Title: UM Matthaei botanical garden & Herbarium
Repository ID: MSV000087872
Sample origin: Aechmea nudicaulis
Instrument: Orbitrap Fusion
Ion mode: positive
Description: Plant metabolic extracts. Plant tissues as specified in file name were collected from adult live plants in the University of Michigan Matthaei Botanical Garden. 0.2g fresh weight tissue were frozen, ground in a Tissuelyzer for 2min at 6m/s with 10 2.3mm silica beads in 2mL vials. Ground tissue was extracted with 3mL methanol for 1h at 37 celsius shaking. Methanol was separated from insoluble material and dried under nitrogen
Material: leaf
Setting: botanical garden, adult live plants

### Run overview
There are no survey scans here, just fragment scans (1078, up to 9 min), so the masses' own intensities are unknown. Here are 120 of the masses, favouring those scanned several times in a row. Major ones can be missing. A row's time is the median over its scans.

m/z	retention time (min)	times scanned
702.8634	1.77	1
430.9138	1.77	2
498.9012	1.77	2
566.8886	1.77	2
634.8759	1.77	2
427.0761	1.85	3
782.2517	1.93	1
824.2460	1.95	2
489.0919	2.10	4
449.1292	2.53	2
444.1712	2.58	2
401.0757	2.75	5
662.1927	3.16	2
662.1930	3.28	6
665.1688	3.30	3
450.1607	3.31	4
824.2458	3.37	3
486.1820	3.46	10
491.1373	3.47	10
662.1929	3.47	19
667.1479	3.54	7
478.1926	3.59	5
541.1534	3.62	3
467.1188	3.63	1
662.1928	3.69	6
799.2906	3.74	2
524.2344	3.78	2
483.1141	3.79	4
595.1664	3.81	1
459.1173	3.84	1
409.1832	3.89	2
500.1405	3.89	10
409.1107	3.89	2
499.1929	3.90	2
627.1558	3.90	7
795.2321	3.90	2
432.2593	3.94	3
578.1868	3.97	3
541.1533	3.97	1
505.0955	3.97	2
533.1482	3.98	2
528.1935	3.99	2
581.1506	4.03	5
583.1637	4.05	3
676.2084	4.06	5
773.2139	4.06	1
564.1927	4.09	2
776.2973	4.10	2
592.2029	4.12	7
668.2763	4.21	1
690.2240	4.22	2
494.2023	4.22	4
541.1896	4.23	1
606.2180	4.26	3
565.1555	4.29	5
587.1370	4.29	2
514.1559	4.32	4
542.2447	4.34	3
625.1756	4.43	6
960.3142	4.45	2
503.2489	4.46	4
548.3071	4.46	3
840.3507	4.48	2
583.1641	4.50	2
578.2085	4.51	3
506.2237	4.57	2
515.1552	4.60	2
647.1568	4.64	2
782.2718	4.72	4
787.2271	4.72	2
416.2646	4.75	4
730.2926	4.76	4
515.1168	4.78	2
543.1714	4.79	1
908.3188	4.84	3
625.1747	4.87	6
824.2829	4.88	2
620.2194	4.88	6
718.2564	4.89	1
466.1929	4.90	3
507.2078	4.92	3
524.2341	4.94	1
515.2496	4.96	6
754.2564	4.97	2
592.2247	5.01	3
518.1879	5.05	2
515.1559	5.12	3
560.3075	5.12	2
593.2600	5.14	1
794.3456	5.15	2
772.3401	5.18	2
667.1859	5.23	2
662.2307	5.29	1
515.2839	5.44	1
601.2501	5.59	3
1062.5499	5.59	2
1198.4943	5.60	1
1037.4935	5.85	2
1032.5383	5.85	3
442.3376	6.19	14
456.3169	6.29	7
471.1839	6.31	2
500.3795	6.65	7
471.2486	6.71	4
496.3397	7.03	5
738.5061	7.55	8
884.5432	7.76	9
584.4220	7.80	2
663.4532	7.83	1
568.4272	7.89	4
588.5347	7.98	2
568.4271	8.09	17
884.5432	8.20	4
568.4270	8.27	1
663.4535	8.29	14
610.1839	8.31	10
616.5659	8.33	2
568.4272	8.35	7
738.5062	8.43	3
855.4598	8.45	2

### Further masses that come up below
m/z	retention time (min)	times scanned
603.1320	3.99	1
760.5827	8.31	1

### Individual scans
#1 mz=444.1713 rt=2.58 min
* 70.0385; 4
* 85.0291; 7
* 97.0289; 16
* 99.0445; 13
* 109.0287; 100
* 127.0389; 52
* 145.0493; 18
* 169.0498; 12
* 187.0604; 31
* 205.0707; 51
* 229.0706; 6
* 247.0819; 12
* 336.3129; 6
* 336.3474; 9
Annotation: Tentatively CC(=O)OCC1OC(OC2C(COC(C)=O)OC(O)C(O)C2O)C(O)C(O)C1O or a related isomer (C16H26O13, [M+NH4]+). Confidence 0.51. Class: Organooxygen compounds.
Peaks:
m/z 85.0291 C4H5O2+
m/z 97.0289 C5H5O2+
m/z 99.0445 C5H7O2+
m/z 109.0287 C6H5O2+
m/z 127.0389 C6H7O3+
m/z 145.0493 C6H9O4+
m/z 169.0498 C8H9O4+
m/z 187.0604 C8H11O5+
m/z 205.0707 C8H13O6+
m/z 229.0706 C10H13O6+
m/z 247.0819 C10H15O7+

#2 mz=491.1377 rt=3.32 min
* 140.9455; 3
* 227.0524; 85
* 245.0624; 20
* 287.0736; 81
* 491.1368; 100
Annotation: Likely formula C18H28O14 ([M+Na]+, ion C18H28NaO14+). Confidence 0.99.
Candidates for C18H28O14 [M+Na]+, with the chance of each:
CC(=O)OCC1OC(OC2(CO)OC(COC(C)=O)C(OC(C)=O)C2O)C(O)C(O)C1O, p=6%
CC(=O)OCC1OC(OC2(COC(C)=O)OC(CO)C(O)C2O)C(O)C(OC(C)=O)C1O, p=4%
CC(=O)OCC1OC(CO)(OC2OC(CO)C(O)C(OC(C)=O)C2O)C(O)C1OC(C)=O, p=3%
other, p=87%
Peaks:
m/z 227.0524 C8H12NaO6+
m/z 287.0736 C10H16NaO8+
m/z 491.1368 precursor

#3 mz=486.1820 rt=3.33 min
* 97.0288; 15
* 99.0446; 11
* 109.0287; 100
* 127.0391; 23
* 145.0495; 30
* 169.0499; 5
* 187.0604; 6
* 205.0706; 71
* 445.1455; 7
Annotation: Appears at about the same time as scan 2, and the two masses fit one molecule, C18H28O14, as [M+Na]+ there and [M+NH4]+ here. So this ion is probably C18H32NO14+.
Candidates for C18H28O14 [M+NH4]+, with the chance of each:
CC(=O)OCC1OC(OC2(COC(C)=O)OC(CO)C(O)C2O)C(O)C(OC(C)=O)C1O, p=6%
CC(=O)OCC1OC(CO)(OC2OC(CO)C(O)C(OC(C)=O)C2O)C(O)C1OC(C)=O, p=5%
CC(=O)OCC1OC(OC2(CO)OC(COC(C)=O)C(OC(C)=O)C2O)C(O)C(O)C1O, p=4%
other, p=85%
Peaks:
m/z 97.0288 C5H5O2+
m/z 99.0446 C5H7O2+
m/z 109.0287 C6H5O2+
m/z 127.0391 C6H7O3+
m/z 145.0495 C6H9O4+
m/z 169.0499 C8H9O4+
m/z 187.0604 C8H11O5+
m/z 205.0706 C8H13O6+

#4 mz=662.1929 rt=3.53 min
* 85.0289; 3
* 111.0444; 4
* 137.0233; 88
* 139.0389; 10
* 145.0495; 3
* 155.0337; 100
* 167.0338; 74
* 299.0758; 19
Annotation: Likely formula C27H32O18 ([M+NH4]+, ion C27H36NO18+). Confidence 0.94.
Peaks:
m/z 111.0444 C6H7O2+
m/z 137.0233 C7H5O3+
m/z 139.0389 C7H7O3+
m/z 155.0337 C7H7O4+
m/z 167.0338 C8H7O4+
m/z 299.0758 C13H15O8+

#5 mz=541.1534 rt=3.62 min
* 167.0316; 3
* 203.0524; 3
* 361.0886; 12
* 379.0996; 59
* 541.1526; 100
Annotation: [M+Na]+ of C22H30O14; probably Sibiricose A5, COc1cc(C=CC(=O)OC2C(O)C(CO)OC2(CO)OC2OC(CO)C(O)C(O)C2O)ccc1O or a near isomer. Confidence 0.88. Class: Cinnamic acids and derivatives.
Candidates for C22H30O14 [M+Na]+, with the chance of each:
Sibiricose A5, COc1cc(C=CC(=O)OC2C(O)C(CO)OC2(CO)OC2OC(CO)C(O)C(O)C2O)ccc1O, p=8%
COc1cc(C=CC(=O)OCC2OC(CO)(OC3OC(CO)C(O)C(O)C3O)C(O)C2O)ccc1O, p=4%
other, p=88%
Peaks:
m/z 167.0316 C6H8NaO4+
m/z 203.0524 C6H12NaO6+
m/z 361.0886 C16H18NaO8+
m/z 379.0996 C16H20NaO9+
m/z 541.1526 precursor

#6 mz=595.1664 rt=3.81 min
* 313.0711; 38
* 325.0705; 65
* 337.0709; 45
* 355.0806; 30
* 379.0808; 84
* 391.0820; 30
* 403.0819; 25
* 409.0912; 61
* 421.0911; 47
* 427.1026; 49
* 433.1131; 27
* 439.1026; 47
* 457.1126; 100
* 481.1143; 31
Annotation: Vicenin 2, C27H30O15, [M+H]+, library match (level 2). SMILES O=c1cc(-c2ccc(O)cc2)oc2c(C3OC(CO)C(O)C(O)C3O)c(O)c(C3OC(CO)C(O)C(O)C3O)c(O)c12.
Peaks:
m/z 313.0711 C17H13O6+
m/z 325.0705 C18H13O6+
m/z 337.0709 C19H13O6+
m/z 355.0806 C19H15O7+
m/z 427.1026 C22H19O9+
m/z 457.1126 C23H21O10+
m/z 481.1143 C25H21O10+

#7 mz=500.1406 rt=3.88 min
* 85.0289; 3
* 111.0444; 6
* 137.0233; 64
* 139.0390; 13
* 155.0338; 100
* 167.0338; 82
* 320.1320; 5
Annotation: Likely formula C21H22O13 ([M+NH4]+, ion C21H26NO13+). Confidence 0.99.
Candidates for C21H22O13 [M+NH4]+, with the chance of each:
O=C(O)Cc1c(O)cc(OC2OC(CO)C(O)C(O)C2O)cc1OC(=O)c1ccc(O)c(O)c1, p=15%
O=C(O)Cc1c(O)cc(O)cc1OC1OC(COC(=O)c2ccc(O)c(O)c2)C(O)C(O)C1O (in silico), p=4%
other, p=81%
Peaks:
m/z 111.0444 C6H7O2+
m/z 137.0233 C7H5O3+
m/z 139.0390 C7H7O3+
m/z 155.0338 C7H7O4+
m/z 167.0338 C8H7O4+

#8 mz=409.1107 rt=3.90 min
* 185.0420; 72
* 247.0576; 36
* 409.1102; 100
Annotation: Tentatively Sinapoylhexoside, COc1cc(C=CC(=O)OC2OC(CO)C(O)C(O)C2O)cc(OC)c1O or a related isomer (C17H22O10, [M+Na]+). Confidence 0.64.
Candidates for C17H22O10 [M+Na]+, with the chance of each:
Sinapoylhexoside, COc1cc(C=CC(=O)OC2OC(CO)C(O)C(O)C2O)cc(OC)c1O, p=13%
Sinapic acid O-glucoside, COc1cc(C=CC(=O)O)cc(OC)c1OC1OC(CO)C(O)C(O)C1O, p=7%
other, p=80%
Peaks:
m/z 185.0420 C6H10NaO5+
m/z 247.0576 C11H12NaO5+
m/z 409.1102 precursor

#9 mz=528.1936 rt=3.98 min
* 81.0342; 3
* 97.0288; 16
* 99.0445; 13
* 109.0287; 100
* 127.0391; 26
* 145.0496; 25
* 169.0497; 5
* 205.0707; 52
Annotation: Tentatively CC(=O)OCC1OC(OC2(COC(C)=O)OC(CO)C(O)C2O)C(OC(C)=O)C(OC(C)=O)C1O or a related isomer (C20H30O15, [M+NH4]+). Confidence 0.51. Class: Carboxylic acids and derivatives.
Candidates for C20H30O15 [M+NH4]+, with the chance of each:
CC(=O)OCC1OC(OC2(COC(C)=O)OC(CO)C(O)C2O)C(OC(C)=O)C(OC(C)=O)C1O, p=22%
CC(=O)OC1C(OC2(CO)OC(CO)C(OC(C)=O)C2OC(C)=O)OC(CO)C(O)C1OC(C)=O, p=5%
CC(=O)OCC1OC(OC2OC(COC(C)=O)C(OC(C)=O)C(OC(C)=O)C2O)C(O)C(O)C1O, p=4%
other, p=69%
Peaks:
m/z 97.0288 C5H5O2+
m/z 99.0445 C5H7O2+
m/z 109.0287 C6H5O2+
m/z 127.0391 C6H7O3+
m/z 145.0496 C6H9O4+
m/z 169.0497 C8H9O4+
m/z 205.0707 C8H13O6+

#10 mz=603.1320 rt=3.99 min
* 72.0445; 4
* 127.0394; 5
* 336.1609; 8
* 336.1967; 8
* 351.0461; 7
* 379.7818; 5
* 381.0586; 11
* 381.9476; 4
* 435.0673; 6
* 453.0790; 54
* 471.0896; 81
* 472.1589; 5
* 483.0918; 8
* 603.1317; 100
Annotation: Tentatively O=c1cc(-c2ccc(O)c(O)c2)oc2cc(O)c(C3OC(CO)C(O)C(O)C3OC3OCC(O)C(O)C3O)c(O)c12 or a related isomer (C26H28O15, [M+Na]+). Confidence 0.52. Class: Flavonoids.
Peaks:
m/z 127.0394 C6H7O3+
m/z 381.0586 C18H14NaO8+
m/z 453.0790 C21H18NaO10+
m/z 471.0896 C21H20NaO11+
m/z 603.1317 precursor

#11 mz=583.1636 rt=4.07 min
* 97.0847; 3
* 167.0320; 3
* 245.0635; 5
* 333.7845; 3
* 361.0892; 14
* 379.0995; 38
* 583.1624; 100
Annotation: Tentatively COc1cc(C=CC(=O)OC2C(O)C(CO)OC2(CO)OC2OC(COC(C)=O)C(O)C(O)C2O)ccc1O or a related isomer (C24H32O15, [M+Na]+). Confidence 0.52.
Candidates for C24H32O15 [M+Na]+, with the chance of each:
COc1cc(C=CC(=O)OC2C(O)C(CO)OC2(CO)OC2OC(COC(C)=O)C(O)C(O)C2O)ccc1O, p=18%
COc1cc(C=CC(=O)OCC2OC(CO)(OC3OC(COC(C)=O)C(O)C(O)C3O)C(O)C2O)ccc1O, p=9%
COc1cc(C=CC(=O)OC2C(O)C(CO)OC2(CO)OC2OC(CO)C(O)C(O)C2OC(C)=O)ccc1O (in silico), p=6%
other, p=67%
Peaks:
m/z 167.0320 C6H8NaO4+
m/z 245.0635 C8H14NaO7+
m/z 361.0892 C16H18NaO8+
m/z 379.0995 C16H20NaO9+
m/z 583.1624 precursor

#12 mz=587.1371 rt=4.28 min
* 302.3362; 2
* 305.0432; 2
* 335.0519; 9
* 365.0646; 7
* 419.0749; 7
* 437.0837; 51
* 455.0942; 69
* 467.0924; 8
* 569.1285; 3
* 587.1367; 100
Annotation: [M+Na]+ of C26H28O14. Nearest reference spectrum Isovitexin 2''-O-arabinoside, O=c1cc(-c2ccc(O)cc2)oc2cc(O)c(C3OC(CO)C(O)C(O)C3OC3OCC(O)C(O)C3O)c(O)c12; the fit is partial, so an isomer is as likely.
Peaks:
m/z 305.0432 C16H10NaO5+
m/z 335.0519 C17H12NaO6+
m/z 365.0646 C18H14NaO7+
m/z 419.0749 C21H16NaO8+
m/z 437.0837 C21H18NaO9+
m/z 455.0942 C21H20NaO10+
m/z 569.1285 C26H26NaO13+ (loss of H2O)
m/z 587.1367 precursor

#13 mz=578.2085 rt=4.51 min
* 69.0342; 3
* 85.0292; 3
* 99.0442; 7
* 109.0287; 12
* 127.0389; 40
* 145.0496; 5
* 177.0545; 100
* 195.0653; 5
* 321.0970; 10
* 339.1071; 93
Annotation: Tentatively COc1cc(C=CC(=O)OCC2OC(CO)(OC3OC(COC(C)=O)C(O)C(O)C3O)C(O)C2O)ccc1O or a related isomer (C24H32O15, [M+NH4]+). Confidence 0.53.
Candidates for C24H32O15 [M+NH4]+, with the chance of each:
COc1cc(C=CC(=O)OCC2OC(CO)(OC3OC(COC(C)=O)C(O)C(O)C3O)C(O)C2O)ccc1O, p=23%
other, p=77%
Peaks:
m/z 99.0442 C5H7O2+
m/z 109.0287 C6H5O2+
m/z 127.0389 C6H7O3+
m/z 145.0496 C6H9O4+
m/z 177.0545 C10H9O3+
m/z 195.0653 C10H11O4+
m/z 321.0970 C16H17O7+
m/z 339.1071 C16H19O8+

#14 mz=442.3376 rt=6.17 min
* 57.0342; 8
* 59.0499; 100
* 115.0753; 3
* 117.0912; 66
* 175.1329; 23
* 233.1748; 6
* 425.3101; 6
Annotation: [M+NH4]+ of C21H44O8, probably PPG (7), CC(O)COC(C)COC(C)COC(C)COC(C)COC(C)COC(C)CO. Confidence 0.86.
Candidates for C21H44O8 [M+NH4]+, with the chance of each:
PPG (7), CC(O)COC(C)COC(C)COC(C)COC(C)COC(C)COC(C)CO, p=86%
CC(O)COCC(C)OCC(C)OCC(C)OCC(C)OCC(C)OCC(C)O, p=3%
other, p=11%
Peaks:
m/z 57.0342 C3H5O+
m/z 59.0499 C3H7O+
m/z 117.0912 C6H13O2+
m/z 175.1329 C9H19O3+
m/z 233.1748 C12H25O4+
m/z 425.3101 C21H45O8+ (loss of NH3)

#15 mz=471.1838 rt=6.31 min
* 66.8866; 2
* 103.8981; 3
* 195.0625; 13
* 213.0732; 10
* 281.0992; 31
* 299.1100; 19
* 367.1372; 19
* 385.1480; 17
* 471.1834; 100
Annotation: [M+Na]+ of C20H32O11, probably CC(O)CC(=O)OC(C)CC(=O)OC(C)CC(=O)OC(C)CC(=O)OC(C)CC(=O)O. Confidence 0.78.
Candidates for C20H32O11 [M+Na]+, with the chance of each:
CC(O)CC(=O)OC(C)CC(=O)OC(C)CC(=O)OC(C)CC(=O)OC(C)CC(=O)O, p=78%
other, p=22%
Peaks:
m/z 195.0625 C8H12NaO4+
m/z 213.0732 C8H14NaO5+
m/z 281.0992 C12H18NaO6+
m/z 299.1100 C12H20NaO7+
m/z 367.1372 C16H24NaO8+
m/z 385.1480 C16H26NaO9+ (loss of C4H6O2)
m/z 471.1834 precursor

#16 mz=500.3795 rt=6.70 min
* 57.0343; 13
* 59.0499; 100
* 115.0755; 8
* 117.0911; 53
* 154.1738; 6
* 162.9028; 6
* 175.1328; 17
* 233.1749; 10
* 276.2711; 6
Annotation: [M+NH4]+ of C24H50O9, probably PPG (8), CC(O)COC(C)COC(C)COC(C)COC(C)COC(C)COC(C)COC(C)CO. Confidence 0.72. Class: Organooxygen compounds.
Candidates for C24H50O9 [M+NH4]+, with the chance of each:
PPG (8), CC(O)COC(C)COC(C)COC(C)COC(C)COC(C)COC(C)COC(C)CO, p=72%
CC(O)COC(C)COC(C)COC(C)COCC(C)OCC(C)OCC(C)OCC(C)O, p=6%
other, p=22%
Peaks:
m/z 57.0343 C3H5O+
m/z 59.0499 C3H7O+
m/z 115.0755 C6H11O2+
m/z 117.0911 C6H13O2+
m/z 175.1328 C9H19O3+
m/z 233.1749 C12H25O4+

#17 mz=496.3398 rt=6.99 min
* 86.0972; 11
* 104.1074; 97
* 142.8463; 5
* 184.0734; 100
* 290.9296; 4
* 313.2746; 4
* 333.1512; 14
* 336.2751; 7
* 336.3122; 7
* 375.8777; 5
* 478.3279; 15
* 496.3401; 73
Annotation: Fragments are those of a lysophosphatidylcholine. Mass fits LPC 16:0, C24H50NO7P, as [M+H]+.
Peaks:
m/z 86.0972 C5H12N+
m/z 104.1074 C5H14NO+
m/z 184.0734 C5H15NO4P+
m/z 313.2746 C19H37O3+
m/z 496.3401 precursor

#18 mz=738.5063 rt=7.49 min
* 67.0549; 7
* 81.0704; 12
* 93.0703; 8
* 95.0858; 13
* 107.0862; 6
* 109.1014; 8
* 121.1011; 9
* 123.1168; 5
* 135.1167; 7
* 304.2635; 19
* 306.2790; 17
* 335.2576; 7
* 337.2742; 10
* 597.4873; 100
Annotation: Lipid: PE 36:5 (C41H72NO8P, [M+H]+).
Peaks:
m/z 67.0549 C5H7+
m/z 81.0704 C6H9+
m/z 93.0703 C7H9+
m/z 95.0858 C7H11+
m/z 107.0862 C8H11+
m/z 109.1014 C8H13+
m/z 121.1011 C9H13+
m/z 123.1168 C9H15+
m/z 135.1167 C10H15+
m/z 304.2635 C20H34NO+
m/z 306.2790 C20H36NO+
m/z 335.2576 C21H35O3+
m/z 337.2742 C21H37O3+
m/z 597.4873 C39H65O4+

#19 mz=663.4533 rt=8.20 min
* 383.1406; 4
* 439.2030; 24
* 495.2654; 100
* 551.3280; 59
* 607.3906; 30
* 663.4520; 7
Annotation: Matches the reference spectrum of Tris(2,4-di-tert-butylphenyl)phosphate. Formula C42H63O4P, ion [M+H]+, structure CC(C)(C)c1ccc(OP(=O)(Oc2ccc(C(C)(C)C)cc2C(C)(C)C)Oc2ccc(C(C)(C)C)cc2C(C)(C)C)c(C(C)(C)C)c1.
Peaks:
m/z 383.1406 C22H24O4P+
m/z 439.2030 C26H32O4P+
m/z 495.2654 C30H40O4P+
m/z 551.3280 C34H48O4P+
m/z 607.3906 C38H56O4P+ (loss of C4H8)
m/z 663.4520 precursor

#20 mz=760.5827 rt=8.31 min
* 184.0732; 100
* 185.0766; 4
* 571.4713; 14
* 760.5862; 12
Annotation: PC 34:1, C42H82NO8P, [M+H]+; phosphatidylcholine by its class-specific fragments.
Peaks:
m/z 184.0732 C5H15NO4P+
m/z 760.5862 precursor

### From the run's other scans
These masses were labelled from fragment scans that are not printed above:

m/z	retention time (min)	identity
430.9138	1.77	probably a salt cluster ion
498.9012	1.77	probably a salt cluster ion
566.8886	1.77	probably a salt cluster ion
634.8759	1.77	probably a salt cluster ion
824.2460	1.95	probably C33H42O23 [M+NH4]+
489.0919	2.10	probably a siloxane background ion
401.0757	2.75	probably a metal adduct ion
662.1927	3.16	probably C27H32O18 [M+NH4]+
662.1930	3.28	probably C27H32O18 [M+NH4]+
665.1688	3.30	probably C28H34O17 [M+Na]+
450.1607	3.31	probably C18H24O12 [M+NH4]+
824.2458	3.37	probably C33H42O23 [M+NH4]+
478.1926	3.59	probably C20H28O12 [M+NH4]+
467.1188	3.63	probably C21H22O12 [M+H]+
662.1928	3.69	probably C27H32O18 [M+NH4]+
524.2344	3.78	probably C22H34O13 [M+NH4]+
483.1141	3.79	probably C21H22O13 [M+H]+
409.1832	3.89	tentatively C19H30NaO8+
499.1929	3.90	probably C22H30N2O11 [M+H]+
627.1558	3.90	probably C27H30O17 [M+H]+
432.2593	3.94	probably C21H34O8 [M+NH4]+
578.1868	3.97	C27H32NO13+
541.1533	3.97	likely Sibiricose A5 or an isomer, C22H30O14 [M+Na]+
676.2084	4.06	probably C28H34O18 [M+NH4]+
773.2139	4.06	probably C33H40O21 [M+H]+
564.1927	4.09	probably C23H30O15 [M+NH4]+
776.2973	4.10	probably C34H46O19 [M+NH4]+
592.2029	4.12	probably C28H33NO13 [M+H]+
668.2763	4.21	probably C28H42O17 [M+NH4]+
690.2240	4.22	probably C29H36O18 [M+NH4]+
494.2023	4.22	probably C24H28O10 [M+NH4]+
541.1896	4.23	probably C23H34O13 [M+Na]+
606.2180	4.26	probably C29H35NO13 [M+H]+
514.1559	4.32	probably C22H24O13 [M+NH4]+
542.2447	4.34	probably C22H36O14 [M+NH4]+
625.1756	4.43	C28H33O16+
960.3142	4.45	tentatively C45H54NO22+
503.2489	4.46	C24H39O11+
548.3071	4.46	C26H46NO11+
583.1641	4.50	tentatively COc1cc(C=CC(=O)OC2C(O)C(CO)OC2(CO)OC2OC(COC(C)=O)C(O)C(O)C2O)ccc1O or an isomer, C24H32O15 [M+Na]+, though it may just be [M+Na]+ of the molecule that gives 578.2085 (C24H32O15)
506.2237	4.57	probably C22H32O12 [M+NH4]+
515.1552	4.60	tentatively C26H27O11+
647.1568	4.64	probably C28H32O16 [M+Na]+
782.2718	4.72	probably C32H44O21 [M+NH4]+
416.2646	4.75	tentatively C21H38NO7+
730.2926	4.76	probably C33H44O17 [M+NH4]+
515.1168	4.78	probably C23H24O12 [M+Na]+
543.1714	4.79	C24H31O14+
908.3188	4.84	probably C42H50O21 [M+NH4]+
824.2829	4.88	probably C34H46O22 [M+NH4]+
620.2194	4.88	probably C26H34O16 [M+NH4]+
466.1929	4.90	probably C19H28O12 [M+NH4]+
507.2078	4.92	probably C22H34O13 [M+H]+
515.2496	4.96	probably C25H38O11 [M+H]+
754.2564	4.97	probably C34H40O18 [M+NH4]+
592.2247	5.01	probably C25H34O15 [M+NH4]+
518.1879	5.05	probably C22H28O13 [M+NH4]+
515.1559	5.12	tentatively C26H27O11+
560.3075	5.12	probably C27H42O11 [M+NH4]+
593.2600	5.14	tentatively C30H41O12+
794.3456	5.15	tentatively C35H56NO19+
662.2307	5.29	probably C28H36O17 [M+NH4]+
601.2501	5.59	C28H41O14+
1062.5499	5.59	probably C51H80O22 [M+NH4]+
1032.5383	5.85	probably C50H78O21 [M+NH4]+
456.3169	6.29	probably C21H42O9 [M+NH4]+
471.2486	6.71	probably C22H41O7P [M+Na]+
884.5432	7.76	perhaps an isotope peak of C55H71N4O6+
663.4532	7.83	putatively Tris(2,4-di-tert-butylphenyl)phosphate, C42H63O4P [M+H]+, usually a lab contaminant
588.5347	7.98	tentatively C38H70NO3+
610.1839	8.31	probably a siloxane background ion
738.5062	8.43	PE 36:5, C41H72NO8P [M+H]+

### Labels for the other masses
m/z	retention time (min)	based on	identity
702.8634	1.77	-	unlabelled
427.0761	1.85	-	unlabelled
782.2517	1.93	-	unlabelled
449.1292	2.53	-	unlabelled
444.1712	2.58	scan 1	tentatively CC(=O)OCC1OC(OC2C(COC(C)=O)OC(O)C(O)C2O)C(O)C(O)C1O or an isomer, C16H26O13 [M+NH4]+
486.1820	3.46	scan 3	probably C18H28O14 [M+NH4]+
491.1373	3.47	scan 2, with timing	probably [M+Na]+ of the molecule that gives 486.1820 (C18H28O14)
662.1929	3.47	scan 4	probably C27H32O18 [M+NH4]+
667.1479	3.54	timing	probably [M+Na]+ of the molecule that gives 662.1929 (C27H32O18)
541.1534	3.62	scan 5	likely Sibiricose A5 or an isomer, C22H30O14 [M+Na]+
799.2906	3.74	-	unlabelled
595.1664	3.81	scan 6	putatively Vicenin 2, C27H30O15 [M+H]+
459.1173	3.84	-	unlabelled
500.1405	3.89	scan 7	probably C21H22O13 [M+NH4]+
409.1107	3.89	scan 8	tentatively Sinapoylhexoside or an isomer, C17H22O10 [M+Na]+
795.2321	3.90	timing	probably [2M+Na]+ of the molecule that gives 409.1107 (tentatively Sinapoylhexoside or an isomer)
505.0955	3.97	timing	probably [M+Na]+ of the molecule that gives 500.1405 (C21H22O13)
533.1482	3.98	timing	probably [M+Na]+ of the molecule that gives 528.1935 (C20H30O15)
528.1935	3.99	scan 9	tentatively CC(=O)OCC1OC(OC2(COC(C)=O)OC(CO)C(O)C2O)C(OC(C)=O)C(OC(C)=O)C1O or an isomer, C20H30O15 [M+NH4]+
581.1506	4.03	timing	probably [M+H]+ of the molecule that gives 603.1320 (C26H28O15)
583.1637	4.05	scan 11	tentatively COc1cc(C=CC(=O)OC2C(O)C(CO)OC2(CO)OC2OC(COC(C)=O)C(O)C(O)C2O)ccc1O or an isomer, C24H32O15 [M+Na]+
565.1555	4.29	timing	probably [M+H]+ of the molecule that gives 587.1370 (tentatively Isovitexin 2''-O-arabinoside or an isomer)
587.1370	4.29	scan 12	tentatively Isovitexin 2''-O-arabinoside or an isomer, C26H28O14 [M+Na]+
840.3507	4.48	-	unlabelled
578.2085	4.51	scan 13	tentatively COc1cc(C=CC(=O)OCC2OC(CO)(OC3OC(COC(C)=O)C(O)C(O)C3O)C(O)C2O)ccc1O or an isomer, C24H32O15 [M+NH4]+
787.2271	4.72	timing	probably [M+Na]+ of the molecule that gives 782.2718 (C32H44O21)
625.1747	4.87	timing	probably [M+Na]+ of the molecule that gives 620.2194 (C26H34O16)
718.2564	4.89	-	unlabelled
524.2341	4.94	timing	probably [M+NH4]+ of the molecule that gives 507.2078 (C22H34O13)
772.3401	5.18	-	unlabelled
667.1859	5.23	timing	probably [M+Na]+ of the molecule that gives 662.2307 (C28H36O17)
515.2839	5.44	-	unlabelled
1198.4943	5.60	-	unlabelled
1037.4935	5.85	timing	probably [M+Na]+ of the molecule that gives 1032.5383 (C50H78O21)
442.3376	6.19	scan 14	likely PPG (7), C21H44O8 [M+NH4]+, usually a lab contaminant
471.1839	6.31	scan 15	likely CC(O)CC(=O)OC(C)CC(=O)OC(C)CC(=O)OC(C)CC(=O)OC(C)CC(=O)O, C20H32O11 [M+Na]+
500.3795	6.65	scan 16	likely PPG (8), C24H50O9 [M+NH4]+, usually a lab contaminant
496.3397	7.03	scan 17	LPC 16:0, C24H50NO7P [M+H]+
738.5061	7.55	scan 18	PE 36:5, C41H72NO8P [M+H]+
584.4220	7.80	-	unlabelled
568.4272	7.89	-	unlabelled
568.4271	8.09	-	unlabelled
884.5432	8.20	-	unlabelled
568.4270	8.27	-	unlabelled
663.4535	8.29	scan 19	putatively Tris(2,4-di-tert-butylphenyl)phosphate, C42H63O4P [M+H]+, usually a lab contaminant
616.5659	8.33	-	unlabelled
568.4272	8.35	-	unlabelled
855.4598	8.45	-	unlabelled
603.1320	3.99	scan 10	tentatively O=c1cc(-c2ccc(O)c(O)c2)oc2cc(O)c(C3OC(CO)C(O)C(O)C3OC3OCC(O)C(O)C3O)c(O)c12 or an isomer, C26H28O15 [M+Na]+
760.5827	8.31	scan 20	PC 34:1, C42H82NO8P [M+H]+

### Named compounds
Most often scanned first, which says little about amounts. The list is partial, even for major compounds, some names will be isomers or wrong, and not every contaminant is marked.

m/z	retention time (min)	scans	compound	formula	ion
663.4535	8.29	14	putatively Tris(2,4-di-tert-butylphenyl)phosphate, usually a lab contaminant	C42H63O4P	[M+H]+
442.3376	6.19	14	likely PPG (7), usually a lab contaminant	C21H44O8	[M+NH4]+
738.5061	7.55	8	PE 36:5	C41H72NO8P	[M+H]+
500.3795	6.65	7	likely PPG (8), usually a lab contaminant	C24H50O9	[M+NH4]+
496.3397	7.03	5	LPC 16:0	C24H50NO7P	[M+H]+
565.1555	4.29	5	tentatively Isovitexin 2''-O-arabinoside or an isomer	C26H28O14	probably [M+H]+
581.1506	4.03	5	tentatively O=c1cc(-c2ccc(O)c(O)c2)oc2cc(O)c(C3OC(CO)C(O)C(O)C3OC3OCC(O)C(O)C3O)c(O)c12 or an isomer	C26H28O15	probably [M+H]+
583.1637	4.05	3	tentatively COc1cc(C=CC(=O)OC2C(O)C(CO)OC2(CO)OC2OC(COC(C)=O)C(O)C(O)C2O)ccc1O or an isomer	C24H32O15	[M+Na]+
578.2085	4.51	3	tentatively COc1cc(C=CC(=O)OCC2OC(CO)(OC3OC(COC(C)=O)C(O)C(O)C3O)C(O)C2O)ccc1O or an isomer	C24H32O15	[M+NH4]+
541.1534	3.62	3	likely Sibiricose A5 or an isomer	C22H30O14	[M+Na]+
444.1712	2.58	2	tentatively CC(=O)OCC1OC(OC2C(COC(C)=O)OC(O)C(O)C2O)C(O)C(O)C1O or an isomer	C16H26O13	[M+NH4]+
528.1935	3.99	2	tentatively CC(=O)OCC1OC(OC2(COC(C)=O)OC(CO)C(O)C2O)C(OC(C)=O)C(OC(C)=O)C1O or an isomer	C20H30O15	[M+NH4]+
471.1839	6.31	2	likely CC(O)CC(=O)OC(C)CC(=O)OC(C)CC(=O)OC(C)CC(=O)OC(C)CC(=O)O	C20H32O11	[M+Na]+
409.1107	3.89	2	tentatively Sinapoylhexoside or an isomer	C17H22O10	[M+Na]+
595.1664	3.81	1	putatively Vicenin 2	C27H30O15	[M+H]+
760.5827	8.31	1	PC 34:1	C42H82NO8P	[M+H]+